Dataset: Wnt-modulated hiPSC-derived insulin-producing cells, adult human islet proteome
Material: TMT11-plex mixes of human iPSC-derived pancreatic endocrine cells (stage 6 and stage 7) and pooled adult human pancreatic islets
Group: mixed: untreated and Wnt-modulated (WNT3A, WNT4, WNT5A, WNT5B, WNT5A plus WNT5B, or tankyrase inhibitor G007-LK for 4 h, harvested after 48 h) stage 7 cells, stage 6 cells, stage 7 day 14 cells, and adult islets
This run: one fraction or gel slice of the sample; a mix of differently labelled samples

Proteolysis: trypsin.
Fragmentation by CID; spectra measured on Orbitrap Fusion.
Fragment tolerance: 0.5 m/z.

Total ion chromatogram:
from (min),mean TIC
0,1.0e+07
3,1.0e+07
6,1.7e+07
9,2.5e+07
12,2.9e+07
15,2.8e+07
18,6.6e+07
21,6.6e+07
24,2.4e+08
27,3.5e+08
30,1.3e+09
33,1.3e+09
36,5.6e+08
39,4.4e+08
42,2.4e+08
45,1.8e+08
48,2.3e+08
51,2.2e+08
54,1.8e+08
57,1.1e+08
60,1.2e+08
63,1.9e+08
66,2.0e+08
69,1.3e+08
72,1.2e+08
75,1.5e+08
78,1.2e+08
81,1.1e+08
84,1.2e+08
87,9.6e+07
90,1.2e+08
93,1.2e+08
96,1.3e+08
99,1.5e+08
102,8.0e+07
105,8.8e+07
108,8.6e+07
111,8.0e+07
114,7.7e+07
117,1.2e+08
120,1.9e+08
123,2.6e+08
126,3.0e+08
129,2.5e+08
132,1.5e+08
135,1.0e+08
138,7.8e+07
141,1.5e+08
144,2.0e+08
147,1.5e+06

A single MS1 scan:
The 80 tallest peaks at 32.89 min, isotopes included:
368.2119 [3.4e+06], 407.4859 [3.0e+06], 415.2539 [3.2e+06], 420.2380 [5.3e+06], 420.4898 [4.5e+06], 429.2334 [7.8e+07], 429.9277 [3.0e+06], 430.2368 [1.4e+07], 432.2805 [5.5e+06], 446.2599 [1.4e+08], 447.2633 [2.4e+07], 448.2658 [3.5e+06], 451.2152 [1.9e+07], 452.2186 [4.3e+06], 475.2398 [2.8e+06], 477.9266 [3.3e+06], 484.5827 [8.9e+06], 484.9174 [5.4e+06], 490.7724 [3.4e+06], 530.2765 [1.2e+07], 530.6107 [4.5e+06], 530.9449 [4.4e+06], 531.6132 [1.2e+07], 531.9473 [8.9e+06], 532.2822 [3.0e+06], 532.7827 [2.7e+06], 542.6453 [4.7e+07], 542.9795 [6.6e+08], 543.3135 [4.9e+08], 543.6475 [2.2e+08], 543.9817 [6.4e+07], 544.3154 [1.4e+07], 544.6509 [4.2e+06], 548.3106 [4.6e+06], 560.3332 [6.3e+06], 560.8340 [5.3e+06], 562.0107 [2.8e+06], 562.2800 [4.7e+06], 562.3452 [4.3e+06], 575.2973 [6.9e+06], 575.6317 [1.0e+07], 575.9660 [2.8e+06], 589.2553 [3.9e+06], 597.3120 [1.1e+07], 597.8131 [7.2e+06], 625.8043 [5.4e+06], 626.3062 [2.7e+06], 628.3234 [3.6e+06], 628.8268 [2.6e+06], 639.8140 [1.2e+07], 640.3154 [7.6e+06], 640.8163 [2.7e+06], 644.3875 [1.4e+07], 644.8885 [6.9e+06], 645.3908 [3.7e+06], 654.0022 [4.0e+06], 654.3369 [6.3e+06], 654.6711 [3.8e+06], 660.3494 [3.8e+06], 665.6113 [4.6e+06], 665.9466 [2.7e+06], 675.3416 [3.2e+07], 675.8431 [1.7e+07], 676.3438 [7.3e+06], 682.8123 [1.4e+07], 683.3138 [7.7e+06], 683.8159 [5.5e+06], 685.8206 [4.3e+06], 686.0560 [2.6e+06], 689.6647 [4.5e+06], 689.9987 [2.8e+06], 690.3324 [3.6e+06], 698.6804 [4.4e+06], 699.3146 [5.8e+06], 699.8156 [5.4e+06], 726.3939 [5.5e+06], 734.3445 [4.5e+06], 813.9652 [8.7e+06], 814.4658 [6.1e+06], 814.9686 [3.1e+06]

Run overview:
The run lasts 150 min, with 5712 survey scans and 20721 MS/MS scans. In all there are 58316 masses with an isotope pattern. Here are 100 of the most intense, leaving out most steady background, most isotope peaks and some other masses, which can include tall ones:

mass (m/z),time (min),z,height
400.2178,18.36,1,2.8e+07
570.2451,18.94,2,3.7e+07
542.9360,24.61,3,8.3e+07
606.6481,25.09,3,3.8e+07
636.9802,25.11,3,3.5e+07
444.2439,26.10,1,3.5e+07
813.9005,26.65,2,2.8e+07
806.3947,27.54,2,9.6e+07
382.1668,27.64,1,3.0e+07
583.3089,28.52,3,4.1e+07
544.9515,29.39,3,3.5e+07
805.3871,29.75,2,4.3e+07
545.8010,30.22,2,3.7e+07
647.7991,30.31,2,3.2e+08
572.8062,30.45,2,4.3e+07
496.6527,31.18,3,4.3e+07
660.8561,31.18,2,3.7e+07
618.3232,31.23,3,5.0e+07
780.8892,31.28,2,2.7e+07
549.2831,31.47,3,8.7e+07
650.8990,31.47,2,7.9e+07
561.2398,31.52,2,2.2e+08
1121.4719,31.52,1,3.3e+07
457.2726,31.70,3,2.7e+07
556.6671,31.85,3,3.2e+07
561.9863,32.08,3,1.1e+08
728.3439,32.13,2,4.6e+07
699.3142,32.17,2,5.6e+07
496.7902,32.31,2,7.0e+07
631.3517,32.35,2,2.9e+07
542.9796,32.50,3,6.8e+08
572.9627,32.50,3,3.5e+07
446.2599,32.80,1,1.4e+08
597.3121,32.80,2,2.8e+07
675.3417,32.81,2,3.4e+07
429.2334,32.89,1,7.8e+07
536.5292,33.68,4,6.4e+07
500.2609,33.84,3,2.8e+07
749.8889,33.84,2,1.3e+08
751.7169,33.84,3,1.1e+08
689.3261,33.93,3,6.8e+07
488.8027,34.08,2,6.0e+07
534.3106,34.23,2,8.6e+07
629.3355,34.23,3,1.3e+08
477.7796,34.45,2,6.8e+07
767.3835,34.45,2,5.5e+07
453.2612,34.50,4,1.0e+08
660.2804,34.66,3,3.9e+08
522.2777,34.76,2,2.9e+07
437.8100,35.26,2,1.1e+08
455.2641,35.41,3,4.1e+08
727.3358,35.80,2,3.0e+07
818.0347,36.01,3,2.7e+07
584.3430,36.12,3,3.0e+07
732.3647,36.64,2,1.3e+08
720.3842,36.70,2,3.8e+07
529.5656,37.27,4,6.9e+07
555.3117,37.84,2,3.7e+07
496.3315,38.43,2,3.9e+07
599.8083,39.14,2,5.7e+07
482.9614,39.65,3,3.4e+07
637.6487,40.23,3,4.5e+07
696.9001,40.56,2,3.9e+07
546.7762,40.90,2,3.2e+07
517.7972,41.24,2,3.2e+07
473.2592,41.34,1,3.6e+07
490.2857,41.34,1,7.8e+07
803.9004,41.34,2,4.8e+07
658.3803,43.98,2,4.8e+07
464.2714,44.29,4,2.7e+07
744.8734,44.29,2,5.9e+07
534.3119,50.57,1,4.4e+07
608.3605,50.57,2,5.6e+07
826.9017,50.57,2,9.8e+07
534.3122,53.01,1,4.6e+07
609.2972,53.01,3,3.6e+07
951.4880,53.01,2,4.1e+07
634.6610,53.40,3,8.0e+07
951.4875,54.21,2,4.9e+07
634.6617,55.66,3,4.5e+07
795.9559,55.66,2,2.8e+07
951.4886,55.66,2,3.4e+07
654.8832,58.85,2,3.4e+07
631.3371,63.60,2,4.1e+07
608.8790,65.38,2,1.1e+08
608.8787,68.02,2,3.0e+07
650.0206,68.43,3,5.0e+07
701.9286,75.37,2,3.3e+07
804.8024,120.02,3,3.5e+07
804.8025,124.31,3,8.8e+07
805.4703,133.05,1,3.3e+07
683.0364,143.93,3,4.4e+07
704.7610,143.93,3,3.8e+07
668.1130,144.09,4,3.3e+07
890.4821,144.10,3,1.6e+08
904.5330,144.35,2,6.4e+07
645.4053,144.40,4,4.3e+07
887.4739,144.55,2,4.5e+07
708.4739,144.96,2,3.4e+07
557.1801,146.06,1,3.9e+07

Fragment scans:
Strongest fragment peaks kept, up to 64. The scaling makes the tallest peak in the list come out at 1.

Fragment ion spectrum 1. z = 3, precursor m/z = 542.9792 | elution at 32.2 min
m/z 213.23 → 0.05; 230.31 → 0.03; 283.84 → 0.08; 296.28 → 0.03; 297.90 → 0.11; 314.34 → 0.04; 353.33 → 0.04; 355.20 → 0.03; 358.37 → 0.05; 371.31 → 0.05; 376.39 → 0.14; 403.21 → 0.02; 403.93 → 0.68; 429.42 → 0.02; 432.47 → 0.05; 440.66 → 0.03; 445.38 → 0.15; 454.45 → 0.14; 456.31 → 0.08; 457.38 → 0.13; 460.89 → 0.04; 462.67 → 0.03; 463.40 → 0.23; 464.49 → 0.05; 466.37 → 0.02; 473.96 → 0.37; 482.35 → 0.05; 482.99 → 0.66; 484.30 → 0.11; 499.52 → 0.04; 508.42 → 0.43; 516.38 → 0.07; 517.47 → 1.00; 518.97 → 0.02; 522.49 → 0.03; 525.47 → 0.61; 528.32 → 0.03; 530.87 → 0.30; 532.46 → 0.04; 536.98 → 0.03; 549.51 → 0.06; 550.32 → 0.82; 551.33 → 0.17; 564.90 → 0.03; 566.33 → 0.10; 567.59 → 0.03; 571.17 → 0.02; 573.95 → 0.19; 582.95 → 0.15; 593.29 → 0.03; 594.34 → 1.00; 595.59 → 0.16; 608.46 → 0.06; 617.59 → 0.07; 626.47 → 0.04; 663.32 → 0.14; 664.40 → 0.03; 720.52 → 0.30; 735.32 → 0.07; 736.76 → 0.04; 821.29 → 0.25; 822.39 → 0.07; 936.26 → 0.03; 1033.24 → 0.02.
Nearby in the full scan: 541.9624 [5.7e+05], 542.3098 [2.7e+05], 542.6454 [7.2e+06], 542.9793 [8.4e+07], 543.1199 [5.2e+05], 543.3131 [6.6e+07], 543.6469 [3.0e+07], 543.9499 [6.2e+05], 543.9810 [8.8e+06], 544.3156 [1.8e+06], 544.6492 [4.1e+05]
Proposed peptide: [+229.1629]-QVHPDTGISSK[+229.1629] (confident)
From: Histone H2B type 1-D (H2BC5, P58876) (or a close relative)
Fragment annotation:
297.90 → b3++
376.39 → y1
403.93 → b5++
429.42 → a2
445.38 → b6-H2O++ or y2-H2O
454.45 → b6++
457.38 → b2
463.40 → y2
464.49 → y2 13C
473.96 → b7-H2O++
482.99 → b7++
508.42 → y8-H2O++
517.47 → y8++
550.32 → y3
551.33 → y3 13C
566.33 → a3
573.95 → b9-H2O++
582.95 → b9++
594.34 → b3
663.32 → y4
664.40 → y4 13C
720.52 → y5
821.29 → y6
822.39 → y6 13C

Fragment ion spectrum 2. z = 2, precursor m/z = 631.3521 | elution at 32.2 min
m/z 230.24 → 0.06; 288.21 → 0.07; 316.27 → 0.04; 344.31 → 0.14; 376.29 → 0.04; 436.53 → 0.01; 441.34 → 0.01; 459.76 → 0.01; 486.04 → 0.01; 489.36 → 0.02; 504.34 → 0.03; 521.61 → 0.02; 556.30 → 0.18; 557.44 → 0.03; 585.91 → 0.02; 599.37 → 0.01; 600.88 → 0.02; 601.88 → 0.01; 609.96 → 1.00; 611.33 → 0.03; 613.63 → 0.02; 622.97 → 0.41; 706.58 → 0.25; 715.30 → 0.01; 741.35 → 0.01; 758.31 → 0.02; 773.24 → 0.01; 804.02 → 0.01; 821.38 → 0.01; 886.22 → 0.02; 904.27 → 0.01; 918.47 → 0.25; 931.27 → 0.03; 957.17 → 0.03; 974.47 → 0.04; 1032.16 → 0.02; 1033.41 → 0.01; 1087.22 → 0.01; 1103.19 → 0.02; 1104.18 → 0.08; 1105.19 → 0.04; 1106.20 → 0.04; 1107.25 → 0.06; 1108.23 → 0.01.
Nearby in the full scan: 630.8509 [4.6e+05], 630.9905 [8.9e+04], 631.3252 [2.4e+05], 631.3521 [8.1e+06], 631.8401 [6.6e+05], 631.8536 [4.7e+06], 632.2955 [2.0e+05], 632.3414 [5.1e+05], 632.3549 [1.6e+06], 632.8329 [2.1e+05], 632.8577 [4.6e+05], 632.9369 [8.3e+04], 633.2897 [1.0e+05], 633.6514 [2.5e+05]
Proposed peptide: [+229.1629]-NPDGC[+57.0215]LK[+229.1629] (confident)
From: Basement membrane-specific heparan sulfate proteoglycan core protein (HSPG2, P98160)
Fragment annotation:
316.27 → a1
344.31 → b1
376.29 → y1
489.36 → y2
556.30 → b3
557.44 → b3 13C
706.58 → y4
886.22 → b6
918.47 → y6

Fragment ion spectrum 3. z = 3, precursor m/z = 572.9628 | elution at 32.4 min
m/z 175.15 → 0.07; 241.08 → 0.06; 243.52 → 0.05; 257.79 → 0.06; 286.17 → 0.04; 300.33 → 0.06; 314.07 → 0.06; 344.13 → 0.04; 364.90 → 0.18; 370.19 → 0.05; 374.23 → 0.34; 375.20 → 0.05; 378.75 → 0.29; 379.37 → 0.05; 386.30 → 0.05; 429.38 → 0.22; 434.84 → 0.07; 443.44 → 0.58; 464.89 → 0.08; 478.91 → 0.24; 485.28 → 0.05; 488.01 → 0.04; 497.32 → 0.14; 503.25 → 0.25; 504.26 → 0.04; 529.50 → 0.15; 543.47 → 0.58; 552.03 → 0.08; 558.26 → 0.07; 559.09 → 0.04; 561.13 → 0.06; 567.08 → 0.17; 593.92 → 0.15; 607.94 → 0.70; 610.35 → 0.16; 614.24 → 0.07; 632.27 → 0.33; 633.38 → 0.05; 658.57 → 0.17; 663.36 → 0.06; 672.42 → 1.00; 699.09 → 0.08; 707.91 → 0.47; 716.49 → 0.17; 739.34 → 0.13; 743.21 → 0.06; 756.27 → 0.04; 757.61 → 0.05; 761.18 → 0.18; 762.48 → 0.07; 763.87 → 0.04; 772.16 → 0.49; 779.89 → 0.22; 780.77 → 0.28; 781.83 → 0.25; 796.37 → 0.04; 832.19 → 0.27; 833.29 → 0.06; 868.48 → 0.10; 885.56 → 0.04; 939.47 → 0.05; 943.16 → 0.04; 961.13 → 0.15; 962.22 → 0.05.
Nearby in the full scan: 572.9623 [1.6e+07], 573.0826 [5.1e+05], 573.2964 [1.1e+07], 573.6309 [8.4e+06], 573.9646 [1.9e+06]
Proposed peptide: [+229.1629]-RQLEEAEEEAQR (confident)
From: Myosin-9 (MYH9, P35579)
Fragment annotation:
175.15 → y1
286.17 → y2-NH3
374.23 → y3
375.20 → y3 13C
378.75 → b4++
386.30 → b1
443.44 → b5++
478.91 → b6++
497.32 → b2-NH3
503.25 → y4
504.26 → y4 13C
543.47 → b7++
567.08 → prec-H2O+++
607.94 → b8++
610.35 → b3-NH3
614.24 → y5-H2O
632.27 → y5
633.38 → y5 13C
672.42 → b9++
707.91 → b10++
739.34 → b4-NH3
756.27 → b4
761.18 → y6
772.16 → b11++
832.19 → y7
833.29 → y7 13C
868.48 → b5-NH3
885.56 → b5
961.13 → y8
962.22 → y8 13C

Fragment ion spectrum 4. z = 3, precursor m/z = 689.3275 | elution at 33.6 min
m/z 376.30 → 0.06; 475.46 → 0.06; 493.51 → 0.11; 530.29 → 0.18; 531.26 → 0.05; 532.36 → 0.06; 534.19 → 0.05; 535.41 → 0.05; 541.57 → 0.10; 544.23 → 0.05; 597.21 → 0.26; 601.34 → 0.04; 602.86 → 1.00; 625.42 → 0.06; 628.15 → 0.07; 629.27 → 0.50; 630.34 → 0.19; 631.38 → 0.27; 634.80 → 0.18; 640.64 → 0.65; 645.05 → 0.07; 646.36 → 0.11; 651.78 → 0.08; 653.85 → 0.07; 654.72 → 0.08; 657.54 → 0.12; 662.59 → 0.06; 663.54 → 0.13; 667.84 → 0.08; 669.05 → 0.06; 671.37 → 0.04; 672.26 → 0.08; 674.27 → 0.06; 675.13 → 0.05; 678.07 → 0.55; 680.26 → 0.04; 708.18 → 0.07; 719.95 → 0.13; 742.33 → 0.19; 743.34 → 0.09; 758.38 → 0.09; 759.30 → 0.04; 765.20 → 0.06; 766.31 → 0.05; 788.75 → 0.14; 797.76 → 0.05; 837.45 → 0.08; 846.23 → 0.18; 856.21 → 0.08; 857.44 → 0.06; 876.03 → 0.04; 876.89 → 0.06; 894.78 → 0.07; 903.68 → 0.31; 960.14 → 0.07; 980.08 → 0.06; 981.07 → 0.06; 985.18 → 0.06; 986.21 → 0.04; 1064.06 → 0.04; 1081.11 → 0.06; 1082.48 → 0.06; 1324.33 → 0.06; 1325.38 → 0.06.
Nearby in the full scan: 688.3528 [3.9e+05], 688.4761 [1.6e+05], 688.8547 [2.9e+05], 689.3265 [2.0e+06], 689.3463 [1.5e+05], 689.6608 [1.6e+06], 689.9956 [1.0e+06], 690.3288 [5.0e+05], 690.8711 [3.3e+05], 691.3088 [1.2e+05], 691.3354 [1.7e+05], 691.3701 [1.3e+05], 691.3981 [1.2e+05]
Proposed peptide: [+229.1629]-DGQVINETSQHHDDLE (confident)
From: Vimentin (VIM, P08670)
Fragment annotation:
530.29 → b3
531.26 → b3 13C
541.57 → y9++
602.86 → b14+++
628.15 → y5
629.27 → b4
630.34 → b4 13C
640.64 → b15+++
719.95 → b11++
742.33 → b5
743.34 → b5 13C
765.20 → y6
788.75 → b12++
846.23 → b13++
856.21 → b6
903.68 → b14++
960.14 → b15++
1324.33 → y11
1325.38 → y11 13C

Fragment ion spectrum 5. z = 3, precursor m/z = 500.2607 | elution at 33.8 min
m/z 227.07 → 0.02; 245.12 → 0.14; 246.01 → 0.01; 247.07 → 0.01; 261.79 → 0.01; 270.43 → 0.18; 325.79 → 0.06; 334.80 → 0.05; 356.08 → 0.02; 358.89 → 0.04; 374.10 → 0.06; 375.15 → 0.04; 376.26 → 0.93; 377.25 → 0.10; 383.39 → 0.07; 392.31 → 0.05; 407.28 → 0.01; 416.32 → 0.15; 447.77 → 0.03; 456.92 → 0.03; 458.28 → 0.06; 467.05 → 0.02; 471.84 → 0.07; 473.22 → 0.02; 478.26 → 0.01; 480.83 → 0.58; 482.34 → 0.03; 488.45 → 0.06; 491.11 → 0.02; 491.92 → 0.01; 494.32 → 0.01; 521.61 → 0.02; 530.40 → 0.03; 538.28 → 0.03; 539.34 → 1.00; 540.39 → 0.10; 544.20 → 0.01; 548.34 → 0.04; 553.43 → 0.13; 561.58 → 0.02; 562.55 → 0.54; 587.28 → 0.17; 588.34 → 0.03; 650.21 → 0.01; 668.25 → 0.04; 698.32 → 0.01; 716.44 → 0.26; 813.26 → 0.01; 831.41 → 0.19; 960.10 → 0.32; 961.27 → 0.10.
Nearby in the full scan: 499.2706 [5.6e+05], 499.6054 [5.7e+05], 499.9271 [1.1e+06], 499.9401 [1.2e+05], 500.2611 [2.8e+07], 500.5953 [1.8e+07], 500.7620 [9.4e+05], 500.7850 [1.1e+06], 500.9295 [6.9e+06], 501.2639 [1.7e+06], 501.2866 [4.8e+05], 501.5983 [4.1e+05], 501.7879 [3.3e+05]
Proposed peptide: [+229.1629]-EVEEDEYK[+229.1629] (confident)
From: Endoplasmin (HSP90B1, P14625)
Fragment annotation:
270.43 → y2++
334.80 → y3++
358.89 → b4++
376.26 → y1
377.25 → y1 13C
392.31 → y4++
416.32 → b5++
447.77 → y5-H2O++
456.92 → y5++
458.28 → b2
471.84 → b6-H2O++
480.83 → b6++
539.34 → y2
540.39 → y2 13C
553.43 → b7-H2O++
562.55 → b7++
587.28 → b3
588.34 → b3 13C
668.25 → y3
716.44 → b4
831.41 → b5

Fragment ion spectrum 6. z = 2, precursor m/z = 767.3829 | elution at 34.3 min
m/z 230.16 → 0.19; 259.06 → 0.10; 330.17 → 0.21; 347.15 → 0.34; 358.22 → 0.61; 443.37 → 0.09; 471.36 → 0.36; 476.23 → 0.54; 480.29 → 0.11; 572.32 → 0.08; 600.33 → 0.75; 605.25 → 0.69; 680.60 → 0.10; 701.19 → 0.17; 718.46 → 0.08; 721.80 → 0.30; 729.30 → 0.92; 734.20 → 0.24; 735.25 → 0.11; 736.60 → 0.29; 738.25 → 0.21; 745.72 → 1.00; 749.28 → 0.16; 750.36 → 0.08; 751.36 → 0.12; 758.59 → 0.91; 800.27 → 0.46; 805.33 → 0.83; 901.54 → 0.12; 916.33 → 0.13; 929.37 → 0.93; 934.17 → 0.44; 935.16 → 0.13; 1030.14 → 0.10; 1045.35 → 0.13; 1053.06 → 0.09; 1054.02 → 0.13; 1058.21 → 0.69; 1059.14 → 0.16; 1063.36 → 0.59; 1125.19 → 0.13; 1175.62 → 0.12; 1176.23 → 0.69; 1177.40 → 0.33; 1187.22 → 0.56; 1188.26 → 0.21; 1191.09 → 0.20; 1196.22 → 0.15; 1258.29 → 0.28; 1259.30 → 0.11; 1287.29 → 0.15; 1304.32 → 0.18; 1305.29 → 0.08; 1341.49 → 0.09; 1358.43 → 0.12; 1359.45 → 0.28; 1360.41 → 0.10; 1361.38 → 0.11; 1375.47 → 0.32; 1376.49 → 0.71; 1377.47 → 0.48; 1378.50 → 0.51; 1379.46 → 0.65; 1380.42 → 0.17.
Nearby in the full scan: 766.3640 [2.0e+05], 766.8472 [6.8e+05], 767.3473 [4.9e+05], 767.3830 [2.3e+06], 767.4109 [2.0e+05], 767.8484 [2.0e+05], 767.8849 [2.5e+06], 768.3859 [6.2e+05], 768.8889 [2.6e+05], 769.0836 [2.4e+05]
Proposed peptide: [+229.1629]-QLEEAEEEATR (confident)
From: Myosin-10 (MYH10, P35580)
Fragment annotation:
259.06 → y2-NH3
330.17 → a1
347.15 → y3
358.22 → b1
443.37 → a2
471.36 → b2
476.23 → y4
572.32 → a3
600.33 → b3
605.25 → y5
701.19 → a4
729.30 → b4
734.20 → y6
735.25 → y6 13C
758.59 → prec-H2O++
800.27 → b5
805.33 → y7
916.33 → y8-H2O
929.37 → b6
934.17 → y8
935.16 → y8 13C
1045.35 → y9-H2O
1058.21 → b7
1059.14 → b7 13C
1063.36 → y9
1176.23 → y10
1177.40 → y10 13C
1341.49 → b10-H2O
1359.45 → b10
1360.41 → b10 13C

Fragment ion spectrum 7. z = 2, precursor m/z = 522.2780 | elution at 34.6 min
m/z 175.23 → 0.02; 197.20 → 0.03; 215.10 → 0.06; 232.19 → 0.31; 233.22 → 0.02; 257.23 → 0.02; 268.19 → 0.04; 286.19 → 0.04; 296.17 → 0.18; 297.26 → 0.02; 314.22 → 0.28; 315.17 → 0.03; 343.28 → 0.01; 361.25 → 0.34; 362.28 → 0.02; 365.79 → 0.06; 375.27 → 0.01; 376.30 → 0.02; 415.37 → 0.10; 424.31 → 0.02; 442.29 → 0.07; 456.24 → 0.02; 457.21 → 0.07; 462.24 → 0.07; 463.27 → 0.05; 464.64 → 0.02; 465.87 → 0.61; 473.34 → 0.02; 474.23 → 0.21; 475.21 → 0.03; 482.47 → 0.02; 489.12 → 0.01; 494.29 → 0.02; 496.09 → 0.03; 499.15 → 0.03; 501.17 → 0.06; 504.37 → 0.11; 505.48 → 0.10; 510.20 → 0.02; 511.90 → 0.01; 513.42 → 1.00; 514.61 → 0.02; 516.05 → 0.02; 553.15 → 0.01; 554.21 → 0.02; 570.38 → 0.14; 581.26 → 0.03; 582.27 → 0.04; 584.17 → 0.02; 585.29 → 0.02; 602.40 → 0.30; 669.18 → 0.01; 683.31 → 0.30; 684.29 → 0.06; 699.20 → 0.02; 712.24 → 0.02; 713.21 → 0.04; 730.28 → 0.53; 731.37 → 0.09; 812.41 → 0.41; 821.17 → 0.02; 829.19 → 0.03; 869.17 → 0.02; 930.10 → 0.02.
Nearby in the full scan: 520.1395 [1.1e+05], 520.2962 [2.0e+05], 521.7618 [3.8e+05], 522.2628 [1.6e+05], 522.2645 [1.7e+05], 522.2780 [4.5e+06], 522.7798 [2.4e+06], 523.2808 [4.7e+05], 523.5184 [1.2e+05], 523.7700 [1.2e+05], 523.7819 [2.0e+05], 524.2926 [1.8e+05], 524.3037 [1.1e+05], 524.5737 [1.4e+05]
Proposed peptide: [+42.0106]-ATVQQLEGR (confident)
From: Fatty acid-binding protein 5 (FABP5, Q01469)
Fragment annotation:
197.20 → b2-H2O
215.10 → b2
232.19 → y2
286.19 → a3
296.17 → b3-H2O
314.22 → b3
361.25 → y3
362.28 → y3 13C
365.79 → y6++
415.37 → y7++
442.29 → b4
465.87 → y8++
474.23 → y4
475.21 → y4 13C
513.42 → prec-H2O++
570.38 → b5
602.40 → y5
683.31 → b6
684.29 → b6 13C
730.28 → y6
731.37 → y6 13C
812.41 → b7

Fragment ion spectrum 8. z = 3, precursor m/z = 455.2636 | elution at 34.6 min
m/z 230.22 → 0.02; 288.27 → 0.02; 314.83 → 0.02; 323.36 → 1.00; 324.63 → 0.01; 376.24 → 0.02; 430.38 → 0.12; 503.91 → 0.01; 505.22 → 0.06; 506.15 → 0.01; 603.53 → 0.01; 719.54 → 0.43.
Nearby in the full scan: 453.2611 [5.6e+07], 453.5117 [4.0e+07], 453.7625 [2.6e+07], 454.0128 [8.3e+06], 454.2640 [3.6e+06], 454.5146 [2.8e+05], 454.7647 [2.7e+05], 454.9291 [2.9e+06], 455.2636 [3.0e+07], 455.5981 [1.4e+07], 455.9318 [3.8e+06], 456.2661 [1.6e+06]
Proposed peptide: [+229.1629]-C[+57.0215]DVDIRK[+229.1629] (confident)
From: Actin, cytoplasmic 2 (ACTG1, P63261) (or a close relative)
Fragment annotation:
323.36 → y3++
376.24 → y1
430.38 → y5++
505.22 → b2
506.15 → b2 13C
719.54 → b4

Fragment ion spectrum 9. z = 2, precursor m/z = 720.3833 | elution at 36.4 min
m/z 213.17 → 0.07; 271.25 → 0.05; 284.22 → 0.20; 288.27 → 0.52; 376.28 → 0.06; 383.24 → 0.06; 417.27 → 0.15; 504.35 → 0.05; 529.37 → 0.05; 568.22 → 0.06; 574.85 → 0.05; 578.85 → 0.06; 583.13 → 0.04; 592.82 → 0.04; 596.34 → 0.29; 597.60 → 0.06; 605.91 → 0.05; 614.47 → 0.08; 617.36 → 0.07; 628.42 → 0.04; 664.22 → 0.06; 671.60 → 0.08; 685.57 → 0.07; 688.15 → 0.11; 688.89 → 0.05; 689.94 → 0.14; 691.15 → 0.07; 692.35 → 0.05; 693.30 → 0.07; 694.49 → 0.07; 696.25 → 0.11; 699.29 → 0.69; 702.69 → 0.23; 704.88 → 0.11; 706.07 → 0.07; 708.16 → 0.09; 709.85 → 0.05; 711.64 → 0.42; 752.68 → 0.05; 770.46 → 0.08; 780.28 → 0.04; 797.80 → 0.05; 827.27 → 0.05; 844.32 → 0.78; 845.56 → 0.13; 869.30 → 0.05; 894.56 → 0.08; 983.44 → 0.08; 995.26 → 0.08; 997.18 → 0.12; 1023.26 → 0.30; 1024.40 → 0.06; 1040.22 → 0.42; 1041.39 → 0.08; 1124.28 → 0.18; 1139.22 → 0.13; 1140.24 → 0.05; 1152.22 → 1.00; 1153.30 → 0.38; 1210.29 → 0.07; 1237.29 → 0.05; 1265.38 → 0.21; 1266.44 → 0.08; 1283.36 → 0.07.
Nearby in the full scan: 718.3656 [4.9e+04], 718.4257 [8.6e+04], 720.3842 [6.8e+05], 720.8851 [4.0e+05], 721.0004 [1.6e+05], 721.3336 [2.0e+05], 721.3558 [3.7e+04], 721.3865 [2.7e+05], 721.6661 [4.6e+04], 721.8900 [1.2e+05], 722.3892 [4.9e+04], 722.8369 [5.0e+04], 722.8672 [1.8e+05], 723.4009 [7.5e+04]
Proposed peptide: [+42.0106]-AVAVGRPSNEELR (confident)
From: Septin-11 (SEPTIN11, Q9NVA2)
Fragment annotation:
213.17 → b2
271.25 → y2-NH3
284.22 → b3
288.27 → y2
383.24 → b4
417.27 → y3
578.85 → y10++
596.34 → b6
614.47 → y11++
693.30 → b7
711.64 → prec-H2O++
780.28 → b8
844.32 → y7
894.56 → b9
983.44 → y8-NH3

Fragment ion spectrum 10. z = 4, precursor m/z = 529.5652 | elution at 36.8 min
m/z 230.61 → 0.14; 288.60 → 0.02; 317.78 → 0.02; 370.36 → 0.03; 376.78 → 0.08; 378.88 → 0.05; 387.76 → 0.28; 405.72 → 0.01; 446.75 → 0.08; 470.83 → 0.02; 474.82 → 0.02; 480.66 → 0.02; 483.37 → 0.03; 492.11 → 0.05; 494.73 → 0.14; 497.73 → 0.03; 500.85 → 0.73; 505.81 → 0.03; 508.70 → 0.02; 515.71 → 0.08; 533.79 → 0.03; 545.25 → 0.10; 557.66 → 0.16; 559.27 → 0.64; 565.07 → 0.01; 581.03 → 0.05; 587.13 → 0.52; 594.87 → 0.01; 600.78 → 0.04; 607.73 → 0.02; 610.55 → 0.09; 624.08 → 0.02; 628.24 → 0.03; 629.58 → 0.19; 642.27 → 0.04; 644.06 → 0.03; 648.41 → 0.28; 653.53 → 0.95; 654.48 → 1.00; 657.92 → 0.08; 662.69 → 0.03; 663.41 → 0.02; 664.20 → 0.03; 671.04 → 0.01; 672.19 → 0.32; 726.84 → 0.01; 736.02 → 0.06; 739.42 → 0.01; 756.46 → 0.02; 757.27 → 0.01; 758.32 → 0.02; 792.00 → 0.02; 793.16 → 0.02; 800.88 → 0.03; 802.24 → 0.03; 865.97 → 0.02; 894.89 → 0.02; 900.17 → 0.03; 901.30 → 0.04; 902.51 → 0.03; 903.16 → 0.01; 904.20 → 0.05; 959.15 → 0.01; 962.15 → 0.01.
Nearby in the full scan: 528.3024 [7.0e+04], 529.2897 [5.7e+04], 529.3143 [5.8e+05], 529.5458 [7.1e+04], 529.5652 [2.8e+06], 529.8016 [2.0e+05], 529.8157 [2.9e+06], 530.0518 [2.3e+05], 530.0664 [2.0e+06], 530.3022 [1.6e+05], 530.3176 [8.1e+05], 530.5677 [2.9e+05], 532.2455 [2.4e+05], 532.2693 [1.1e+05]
Proposed peptide: [+229.1629]-SESPK[+229.1629]EPEQLRK[+229.1629] (fairly confident)
From: Heterogeneous nuclear ribonucleoprotein A1 (HNRNPA1, P09651) (or a close relative)
Fragment annotation:
387.76 → y4++
494.73 → b5++
557.66 → y10+++
559.27 → b6++
672.19 → b8++
736.02 → b9++
756.46 → y4-NH3
757.27 → y4-NH3 13C
792.00 → y9++
900.17 → y11++

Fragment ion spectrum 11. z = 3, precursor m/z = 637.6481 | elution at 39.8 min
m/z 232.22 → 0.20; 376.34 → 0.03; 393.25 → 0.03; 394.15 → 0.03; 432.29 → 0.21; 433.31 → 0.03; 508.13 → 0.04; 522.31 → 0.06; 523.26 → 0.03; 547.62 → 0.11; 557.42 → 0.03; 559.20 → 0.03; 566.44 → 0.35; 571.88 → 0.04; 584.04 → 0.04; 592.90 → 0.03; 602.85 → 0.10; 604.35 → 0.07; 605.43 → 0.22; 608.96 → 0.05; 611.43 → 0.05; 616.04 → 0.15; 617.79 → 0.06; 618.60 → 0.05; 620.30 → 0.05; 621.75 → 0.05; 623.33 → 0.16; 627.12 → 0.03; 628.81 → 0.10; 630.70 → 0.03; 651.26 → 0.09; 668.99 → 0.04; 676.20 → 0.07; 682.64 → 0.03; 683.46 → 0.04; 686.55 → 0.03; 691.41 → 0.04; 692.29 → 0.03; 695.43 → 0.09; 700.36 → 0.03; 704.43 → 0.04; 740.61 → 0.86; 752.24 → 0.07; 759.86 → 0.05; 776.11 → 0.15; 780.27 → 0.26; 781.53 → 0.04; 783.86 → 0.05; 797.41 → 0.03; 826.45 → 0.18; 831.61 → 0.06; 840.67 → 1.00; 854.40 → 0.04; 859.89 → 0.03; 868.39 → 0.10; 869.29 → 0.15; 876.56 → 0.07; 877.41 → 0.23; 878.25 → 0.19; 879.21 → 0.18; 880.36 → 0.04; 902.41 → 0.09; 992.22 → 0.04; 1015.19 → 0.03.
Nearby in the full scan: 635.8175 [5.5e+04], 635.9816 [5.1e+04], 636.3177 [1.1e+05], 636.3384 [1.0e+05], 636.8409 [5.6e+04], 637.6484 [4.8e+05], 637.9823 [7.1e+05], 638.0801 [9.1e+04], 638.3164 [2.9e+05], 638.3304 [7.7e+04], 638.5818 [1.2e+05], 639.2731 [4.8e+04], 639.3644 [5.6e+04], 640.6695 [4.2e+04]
Proposed peptide: [+229.1629]-YEEEVLSREDAEGR (confident)
From: Neurofilament light polypeptide (NEFL, P07196)
Fragment annotation:
232.22 → y2
393.25 → b1
432.29 → y4
433.31 → y4 13C
522.31 → b2
566.44 → y10++
623.33 → a3
651.26 → b3
676.20 → y6
695.43 → y12++
740.61 → b10++
759.86 → y13++
776.11 → b11++
780.27 → b4
840.67 → b12++
869.29 → b13++
902.41 → y8-NH3

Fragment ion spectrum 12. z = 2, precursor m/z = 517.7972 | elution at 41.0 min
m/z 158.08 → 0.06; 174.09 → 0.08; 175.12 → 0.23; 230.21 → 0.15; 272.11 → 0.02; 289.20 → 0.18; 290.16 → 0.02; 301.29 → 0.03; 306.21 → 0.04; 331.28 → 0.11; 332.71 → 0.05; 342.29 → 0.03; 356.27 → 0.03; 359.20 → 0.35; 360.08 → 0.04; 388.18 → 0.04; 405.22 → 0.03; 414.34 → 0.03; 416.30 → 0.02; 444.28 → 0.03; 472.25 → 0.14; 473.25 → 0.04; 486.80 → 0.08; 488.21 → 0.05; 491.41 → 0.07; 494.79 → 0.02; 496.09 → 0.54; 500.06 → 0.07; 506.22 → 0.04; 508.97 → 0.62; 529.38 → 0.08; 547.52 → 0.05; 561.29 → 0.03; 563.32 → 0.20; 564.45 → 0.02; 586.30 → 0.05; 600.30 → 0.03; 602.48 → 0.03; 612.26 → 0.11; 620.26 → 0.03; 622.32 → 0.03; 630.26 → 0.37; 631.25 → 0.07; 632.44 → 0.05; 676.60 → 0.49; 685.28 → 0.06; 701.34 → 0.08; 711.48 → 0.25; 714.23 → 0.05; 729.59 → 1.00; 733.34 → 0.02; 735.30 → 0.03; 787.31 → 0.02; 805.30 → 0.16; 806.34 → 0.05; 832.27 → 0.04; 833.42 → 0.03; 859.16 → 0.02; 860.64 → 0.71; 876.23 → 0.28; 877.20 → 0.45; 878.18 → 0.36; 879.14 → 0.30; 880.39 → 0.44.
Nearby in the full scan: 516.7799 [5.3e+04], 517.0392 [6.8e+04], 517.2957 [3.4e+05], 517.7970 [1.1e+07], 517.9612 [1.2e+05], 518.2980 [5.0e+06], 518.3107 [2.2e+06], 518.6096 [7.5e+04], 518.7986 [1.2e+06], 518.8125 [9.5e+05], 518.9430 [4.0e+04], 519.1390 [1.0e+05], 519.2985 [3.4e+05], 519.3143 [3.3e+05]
Proposed peptide: [+229.1629]-ELGTVMR (confident)
From: Calmodulin-1 (CALM1, P0DP23) (or a close relative)
Fragment annotation:
158.08 → y1-NH3
175.12 → y1
289.20 → y2-NH3
306.21 → y2
331.28 → a1
359.20 → b1
360.08 → b1 13C
388.18 → y3-NH3
405.22 → y3
444.28 → a2
472.25 → b2
473.25 → b2 13C
488.21 → y4-H2O
506.22 → y4
508.97 → prec-H2O++
529.38 → b3
563.32 → y5
564.45 → y5 13C
612.26 → b4-H2O
630.26 → b4
631.25 → b4 13C
676.60 → y6
711.48 → b5-H2O
729.59 → b5
860.64 → b6

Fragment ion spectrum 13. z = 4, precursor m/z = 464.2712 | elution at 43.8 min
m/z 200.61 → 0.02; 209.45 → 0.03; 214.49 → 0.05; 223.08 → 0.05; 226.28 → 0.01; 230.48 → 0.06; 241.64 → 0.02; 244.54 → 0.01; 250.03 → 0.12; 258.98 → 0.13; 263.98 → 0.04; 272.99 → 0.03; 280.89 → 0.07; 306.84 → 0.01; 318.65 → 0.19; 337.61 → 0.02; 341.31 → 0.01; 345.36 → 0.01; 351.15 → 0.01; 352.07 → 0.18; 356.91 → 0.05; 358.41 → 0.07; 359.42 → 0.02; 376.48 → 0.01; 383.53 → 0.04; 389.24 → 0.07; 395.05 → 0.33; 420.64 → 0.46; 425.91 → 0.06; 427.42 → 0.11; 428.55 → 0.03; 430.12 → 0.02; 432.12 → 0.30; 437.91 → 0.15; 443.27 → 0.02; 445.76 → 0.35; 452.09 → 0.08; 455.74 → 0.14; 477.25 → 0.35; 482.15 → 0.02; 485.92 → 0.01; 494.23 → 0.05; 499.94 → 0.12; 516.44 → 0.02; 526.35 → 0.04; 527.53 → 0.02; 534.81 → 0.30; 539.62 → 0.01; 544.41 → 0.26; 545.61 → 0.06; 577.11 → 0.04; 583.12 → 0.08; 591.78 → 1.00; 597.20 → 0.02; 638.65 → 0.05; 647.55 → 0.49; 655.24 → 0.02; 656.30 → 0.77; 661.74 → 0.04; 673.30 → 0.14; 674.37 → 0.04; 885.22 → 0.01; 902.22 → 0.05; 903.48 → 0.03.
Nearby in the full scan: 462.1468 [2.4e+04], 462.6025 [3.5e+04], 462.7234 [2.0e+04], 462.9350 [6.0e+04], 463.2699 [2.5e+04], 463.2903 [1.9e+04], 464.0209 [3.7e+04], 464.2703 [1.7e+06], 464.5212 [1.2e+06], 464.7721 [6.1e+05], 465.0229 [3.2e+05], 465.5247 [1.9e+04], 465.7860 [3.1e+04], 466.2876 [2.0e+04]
Proposed peptide: [+229.1629]-QSVENDIHGLRK[+229.1629] (confident)
From: Keratin, type I cytoskeletal 18 (KRT18, P05783) (or a close relative)
Fragment annotation:
318.65 → y6+++
352.07 → y4++
395.05 → y8+++
420.64 → y5++
427.42 → b2-H2O
428.55 → b2-H2O 13C
437.91 → y9+++
452.09 → b6++
477.25 → y6++
534.81 → y7++
544.41 → b3
577.11 → b8++
591.78 → y8++
656.30 → y9++
673.30 → b4
674.37 → b4 13C

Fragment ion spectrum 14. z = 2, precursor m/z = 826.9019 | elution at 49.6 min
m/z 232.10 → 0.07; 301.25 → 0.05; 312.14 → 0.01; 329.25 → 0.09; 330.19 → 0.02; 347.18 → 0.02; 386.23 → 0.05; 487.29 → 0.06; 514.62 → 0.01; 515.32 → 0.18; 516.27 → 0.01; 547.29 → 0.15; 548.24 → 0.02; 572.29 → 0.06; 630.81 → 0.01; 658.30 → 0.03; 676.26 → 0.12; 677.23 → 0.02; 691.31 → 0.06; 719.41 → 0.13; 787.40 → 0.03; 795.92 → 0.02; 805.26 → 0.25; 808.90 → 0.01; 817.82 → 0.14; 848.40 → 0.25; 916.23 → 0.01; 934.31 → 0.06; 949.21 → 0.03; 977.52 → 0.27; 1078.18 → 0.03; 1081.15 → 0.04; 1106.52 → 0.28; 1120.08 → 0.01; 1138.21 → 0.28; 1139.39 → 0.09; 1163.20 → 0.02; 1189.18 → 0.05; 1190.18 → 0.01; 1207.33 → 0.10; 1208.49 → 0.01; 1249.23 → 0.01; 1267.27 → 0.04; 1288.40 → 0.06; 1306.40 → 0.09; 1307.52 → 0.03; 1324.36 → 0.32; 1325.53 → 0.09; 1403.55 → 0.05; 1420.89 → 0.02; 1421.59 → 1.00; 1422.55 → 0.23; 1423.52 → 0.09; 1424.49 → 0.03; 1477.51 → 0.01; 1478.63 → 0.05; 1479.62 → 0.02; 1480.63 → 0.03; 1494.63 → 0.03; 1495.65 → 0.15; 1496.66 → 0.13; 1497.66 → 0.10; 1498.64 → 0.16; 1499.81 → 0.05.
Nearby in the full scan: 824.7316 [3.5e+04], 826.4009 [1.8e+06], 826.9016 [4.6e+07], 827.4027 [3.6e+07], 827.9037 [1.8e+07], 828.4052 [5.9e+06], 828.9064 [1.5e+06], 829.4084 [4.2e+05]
Proposed peptide: [+229.1629]-VGEGFEEETVDGR (confident)
From: Cellular retinoic acid-binding protein 1 (CRABP1, P29762)
Fragment annotation:
232.10 → y2
301.25 → a1
329.25 → b1
347.18 → y3
386.23 → b2
487.29 → a3
515.32 → b3
516.27 → b3 13C
547.29 → y5
548.24 → y5 13C
572.29 → b4
658.30 → y6-H2O
676.26 → y6
677.23 → y6 13C
691.31 → a5
719.41 → b5
787.40 → y7-H2O
805.26 → y7
817.82 → prec-H2O++
848.40 → b6
934.31 → y8
977.52 → b7
1106.52 → b8
1138.21 → y10
1139.39 → y10 13C
1207.33 → b9
1208.49 → b9 13C
1288.40 → b10-H2O
1306.40 → b10 or y12-H2O
1324.36 → y12
1325.53 → y12 13C
1403.55 → b11-H2O
1421.59 → b11
1422.55 → b11 13C
1478.63 → b12
1479.62 → b12 13C

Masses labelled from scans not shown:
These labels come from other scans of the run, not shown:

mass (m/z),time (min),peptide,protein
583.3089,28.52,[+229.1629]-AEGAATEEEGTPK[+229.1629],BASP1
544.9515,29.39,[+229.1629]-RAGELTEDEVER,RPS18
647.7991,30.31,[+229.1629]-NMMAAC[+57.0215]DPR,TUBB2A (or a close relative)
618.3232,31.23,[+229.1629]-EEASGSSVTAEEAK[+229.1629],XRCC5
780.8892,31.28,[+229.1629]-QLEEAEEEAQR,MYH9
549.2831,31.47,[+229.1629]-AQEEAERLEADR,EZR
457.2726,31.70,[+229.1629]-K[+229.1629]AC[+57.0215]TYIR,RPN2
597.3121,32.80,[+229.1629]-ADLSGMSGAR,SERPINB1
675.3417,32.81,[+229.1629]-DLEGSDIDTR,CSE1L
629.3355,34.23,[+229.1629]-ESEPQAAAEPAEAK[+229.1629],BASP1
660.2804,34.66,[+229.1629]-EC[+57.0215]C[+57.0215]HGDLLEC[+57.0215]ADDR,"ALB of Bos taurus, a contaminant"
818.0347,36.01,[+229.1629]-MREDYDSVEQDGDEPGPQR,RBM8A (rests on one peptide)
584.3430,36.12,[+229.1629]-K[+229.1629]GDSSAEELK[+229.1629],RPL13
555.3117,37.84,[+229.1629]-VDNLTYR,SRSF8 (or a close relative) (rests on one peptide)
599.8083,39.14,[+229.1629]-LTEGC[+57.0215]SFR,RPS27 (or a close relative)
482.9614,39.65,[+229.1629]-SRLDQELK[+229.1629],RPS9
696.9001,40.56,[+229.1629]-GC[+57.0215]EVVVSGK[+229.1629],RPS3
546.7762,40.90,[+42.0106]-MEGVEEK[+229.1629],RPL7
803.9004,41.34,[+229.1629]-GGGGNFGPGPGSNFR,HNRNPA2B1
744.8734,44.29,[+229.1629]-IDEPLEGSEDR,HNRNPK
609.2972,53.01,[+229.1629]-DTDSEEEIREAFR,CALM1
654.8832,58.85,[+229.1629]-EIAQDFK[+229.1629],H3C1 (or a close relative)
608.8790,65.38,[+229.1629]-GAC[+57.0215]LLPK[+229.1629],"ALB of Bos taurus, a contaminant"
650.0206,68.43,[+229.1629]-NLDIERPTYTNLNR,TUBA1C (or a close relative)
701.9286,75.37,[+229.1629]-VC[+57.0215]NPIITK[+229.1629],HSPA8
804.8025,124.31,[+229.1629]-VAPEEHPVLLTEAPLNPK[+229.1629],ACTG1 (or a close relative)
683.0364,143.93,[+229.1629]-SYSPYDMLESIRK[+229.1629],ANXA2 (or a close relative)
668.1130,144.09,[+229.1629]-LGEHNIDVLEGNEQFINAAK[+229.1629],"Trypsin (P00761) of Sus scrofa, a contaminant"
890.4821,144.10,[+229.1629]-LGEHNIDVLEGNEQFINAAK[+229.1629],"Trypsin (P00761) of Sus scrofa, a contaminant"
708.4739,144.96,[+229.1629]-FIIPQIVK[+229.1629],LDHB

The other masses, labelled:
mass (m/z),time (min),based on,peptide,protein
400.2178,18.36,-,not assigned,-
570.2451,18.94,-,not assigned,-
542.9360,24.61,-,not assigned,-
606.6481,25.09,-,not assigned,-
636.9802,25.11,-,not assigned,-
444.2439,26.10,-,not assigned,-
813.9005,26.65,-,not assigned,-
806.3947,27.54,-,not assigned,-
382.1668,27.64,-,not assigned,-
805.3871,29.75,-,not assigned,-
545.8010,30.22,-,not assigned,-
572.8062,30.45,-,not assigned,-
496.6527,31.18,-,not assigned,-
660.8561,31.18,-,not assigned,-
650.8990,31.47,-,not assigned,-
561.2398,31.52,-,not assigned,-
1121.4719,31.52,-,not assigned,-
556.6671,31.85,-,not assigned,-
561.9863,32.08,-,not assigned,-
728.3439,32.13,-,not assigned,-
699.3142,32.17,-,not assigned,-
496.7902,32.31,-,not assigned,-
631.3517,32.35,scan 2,[+229.1629]-NPDGC[+57.0215]LK[+229.1629],HSPG2
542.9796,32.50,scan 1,[+229.1629]-QVHPDTGISSK[+229.1629],H2BC5 (or a close relative)
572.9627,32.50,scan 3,[+229.1629]-RQLEEAEEEAQR,MYH9
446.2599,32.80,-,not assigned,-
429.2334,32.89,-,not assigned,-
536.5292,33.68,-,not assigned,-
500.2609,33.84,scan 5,[+229.1629]-EVEEDEYK[+229.1629],HSP90B1
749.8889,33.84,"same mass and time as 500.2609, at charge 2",[+229.1629]-EVEEDEYK[+229.1629],HSP90B1
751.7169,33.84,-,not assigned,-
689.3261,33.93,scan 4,[+229.1629]-DGQVINETSQHHDDLE,VIM
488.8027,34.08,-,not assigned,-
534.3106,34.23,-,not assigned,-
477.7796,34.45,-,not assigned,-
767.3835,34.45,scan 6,[+229.1629]-QLEEAEEEATR,MYH10
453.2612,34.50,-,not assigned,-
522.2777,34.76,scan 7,[+42.0106]-ATVQQLEGR,FABP5
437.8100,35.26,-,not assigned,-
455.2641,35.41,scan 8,[+229.1629]-C[+57.0215]DVDIRK[+229.1629],ACTG1 (or a close relative)
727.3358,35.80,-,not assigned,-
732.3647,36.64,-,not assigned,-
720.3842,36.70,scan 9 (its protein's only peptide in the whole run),[+42.0106]-AVAVGRPSNEELR,SEPTIN11 (rests on one peptide)
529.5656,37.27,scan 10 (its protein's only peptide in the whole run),[+229.1629]-SESPK[+229.1629]EPEQLRK[+229.1629],HNRNPA1 (or a close relative) (rests on one peptide)
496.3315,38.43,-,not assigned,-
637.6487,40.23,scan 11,[+229.1629]-YEEEVLSREDAEGR,NEFL
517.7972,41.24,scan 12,[+229.1629]-ELGTVMR,CALM1 (or a close relative)
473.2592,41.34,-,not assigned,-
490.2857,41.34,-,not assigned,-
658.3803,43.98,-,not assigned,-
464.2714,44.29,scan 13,[+229.1629]-QSVENDIHGLRK[+229.1629],KRT18 (or a close relative)
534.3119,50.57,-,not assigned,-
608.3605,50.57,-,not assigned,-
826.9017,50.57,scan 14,[+229.1629]-VGEGFEEETVDGR,CRABP1
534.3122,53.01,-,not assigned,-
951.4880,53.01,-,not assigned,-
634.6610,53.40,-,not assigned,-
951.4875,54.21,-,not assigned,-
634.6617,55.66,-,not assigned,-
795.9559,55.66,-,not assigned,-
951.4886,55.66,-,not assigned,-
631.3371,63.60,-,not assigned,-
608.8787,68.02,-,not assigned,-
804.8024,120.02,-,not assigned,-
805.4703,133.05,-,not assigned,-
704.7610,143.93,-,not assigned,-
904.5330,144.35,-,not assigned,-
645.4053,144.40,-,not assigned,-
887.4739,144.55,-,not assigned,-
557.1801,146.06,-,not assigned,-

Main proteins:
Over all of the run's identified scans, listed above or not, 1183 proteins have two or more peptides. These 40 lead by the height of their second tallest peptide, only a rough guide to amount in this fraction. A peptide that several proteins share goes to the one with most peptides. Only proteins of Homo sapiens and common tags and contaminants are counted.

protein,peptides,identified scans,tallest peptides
"Albumin (ALB, P02769, Bos taurus), a common contaminant",26,50,3.9e+08 1.1e+08 4.7e+07
"Actin, cytoplasmic 2 (ACTG1, P63261) (or a close relative)",9,38,4.1e+08 8.8e+07 2.2e+07
"Brain acid soluble protein 1 (BASP1, P80723)",5,7,1.3e+08 4.1e+07 5.5e+05
"Small ribosomal subunit protein uS13 (RPS18, P62269)",2,2,4.3e+07 3.5e+07
"Calmodulin-1 (CALM1, P0DP23)",2,4,3.6e+07 3.2e+07
"Myosin-9 (MYH9, P35579)",22,27,3.5e+07 2.7e+07 2.0e+07
"Keratin, type I cytoskeletal 19 (KRT19, P08727)",10,15,2.3e+07 2.3e+07 1.7e+07
"Tubulin alpha-1C chain (TUBA1C, Q9BQE3)",6,13,5.0e+07 2.2e+07 6.1e+05
"Neurofilament medium polypeptide (NEFM, P07197)",8,8,2.3e+07 1.9e+07 4.3e+05
"Calnexin (CANX, P27824)",7,8,2.1e+07 1.9e+07 8.9e+05
"Large ribosomal subunit protein eL13 (RPL13, P26373)",3,4,3.0e+07 1.8e+07 6.2e+06
"Prothymosin alpha (PTMA, P06454)",4,25,1.9e+07 1.7e+07 1.7e+07
"Endoplasmin (HSP90B1, P14625)",8,24,2.8e+07 1.6e+07 4.5e+06
"Microtubule-associated protein 1B (MAP1B, P46821)",15,19,1.8e+07 1.6e+07 1.6e+06
"Histone H1.4 (H1-4, P10412)",3,6,3.6e+07 1.5e+07 8.9e+06
"ATP synthase F(1) complex subunit alpha, mitochondrial (ATP5F1A, P25705)",8,23,2.1e+07 1.4e+07 8.1e+06
"Glyceraldehyde-3-phosphate dehydrogenase (GAPDH, P04406)",7,15,1.8e+07 1.4e+07 4.3e+05
"Tubulin beta-2A chain (TUBB2A, Q13885) (or a close relative)",5,29,3.2e+08 1.3e+07 9.0e+05
"Myosin-10 (MYH10, P35580)",19,20,5.5e+07 1.3e+07 2.5e+06
"Malate dehydrogenase, mitochondrial (MDH2, P40926)",4,7,1.3e+07 1.2e+07 6.0e+06
"Histone H1.5 (H1-5, P16401)",4,11,3.0e+07 1.1e+07 3.0e+05
"Leukocyte elastase inhibitor (SERPINB1, P30740)",4,5,2.8e+07 1.1e+07 2.2e+05
"Histone H3.1 (H3C1, P68431) (or a close relative)",4,8,3.4e+07 1.0e+07 3.0e+06
"Ezrin (EZR, P15311)",7,7,8.7e+07 1.0e+07 7.6e+06
"Cellular retinoic acid-binding protein 1 (CRABP1, P29762)",4,14,9.8e+07 8.9e+06 4.9e+06
"Heterogeneous nuclear ribonucleoproteins C1/C2 (HNRNPC, P07910)",4,6,1.3e+07 8.9e+06 1.7e+06
"Vimentin (VIM, P08670)",12,16,6.8e+07 8.7e+06 2.0e+06
"Small ribosomal subunit protein uS3 (RPS3, P23396)",2,3,3.9e+07 8.7e+06
"Myristoylated alanine-rich C-kinase substrate (MARCKS, P29966)",3,8,9.7e+06 8.2e+06 0
"Small ribosomal subunit protein eS1 (RPS3A, P61247)",6,8,2.4e+07 7.4e+06 5.0e+06
"Heat shock 70 kDa protein 1A (HSPA1A, P0DMV8)",4,4,2.0e+07 7.1e+06 5.2e+05
"Heat shock cognate 71 kDa protein (HSPA8, P11142)",3,11,3.3e+07 6.9e+06 3.2e+06
"Adenylate kinase isoenzyme 1 (AK1, P00568)",3,3,1.4e+07 6.9e+06 5.9e+05
"Catenin delta-1 (CTNND1, O60716)",7,7,7.0e+06 6.8e+06 7.8e+05
"Heterogeneous nuclear ribonucleoprotein A3 (HNRNPA3, P51991)",4,5,1.9e+07 6.7e+06 1.7e+05
"Core histone macro-H2A.1 (MACROH2A1, O75367)",6,7,9.6e+06 6.3e+06 1.2e+06
"Staphylococcal nuclease domain-containing protein 1 (SND1, Q7KZF4)",3,3,1.2e+07 6.3e+06 1.1e+05
"Large ribosomal subunit protein uL30 (RPL7, P18124)",3,10,3.2e+07 6.2e+06 1.7e+06
"DNA repair nuclease/redox regulator APEX1 (APEX1, P27695)",3,3,1.4e+07 6.2e+06 6.2e+05
"Protein disulfide-isomerase A4 (PDIA4, P13667)",7,9,9.7e+06 6.1e+06 2.0e+06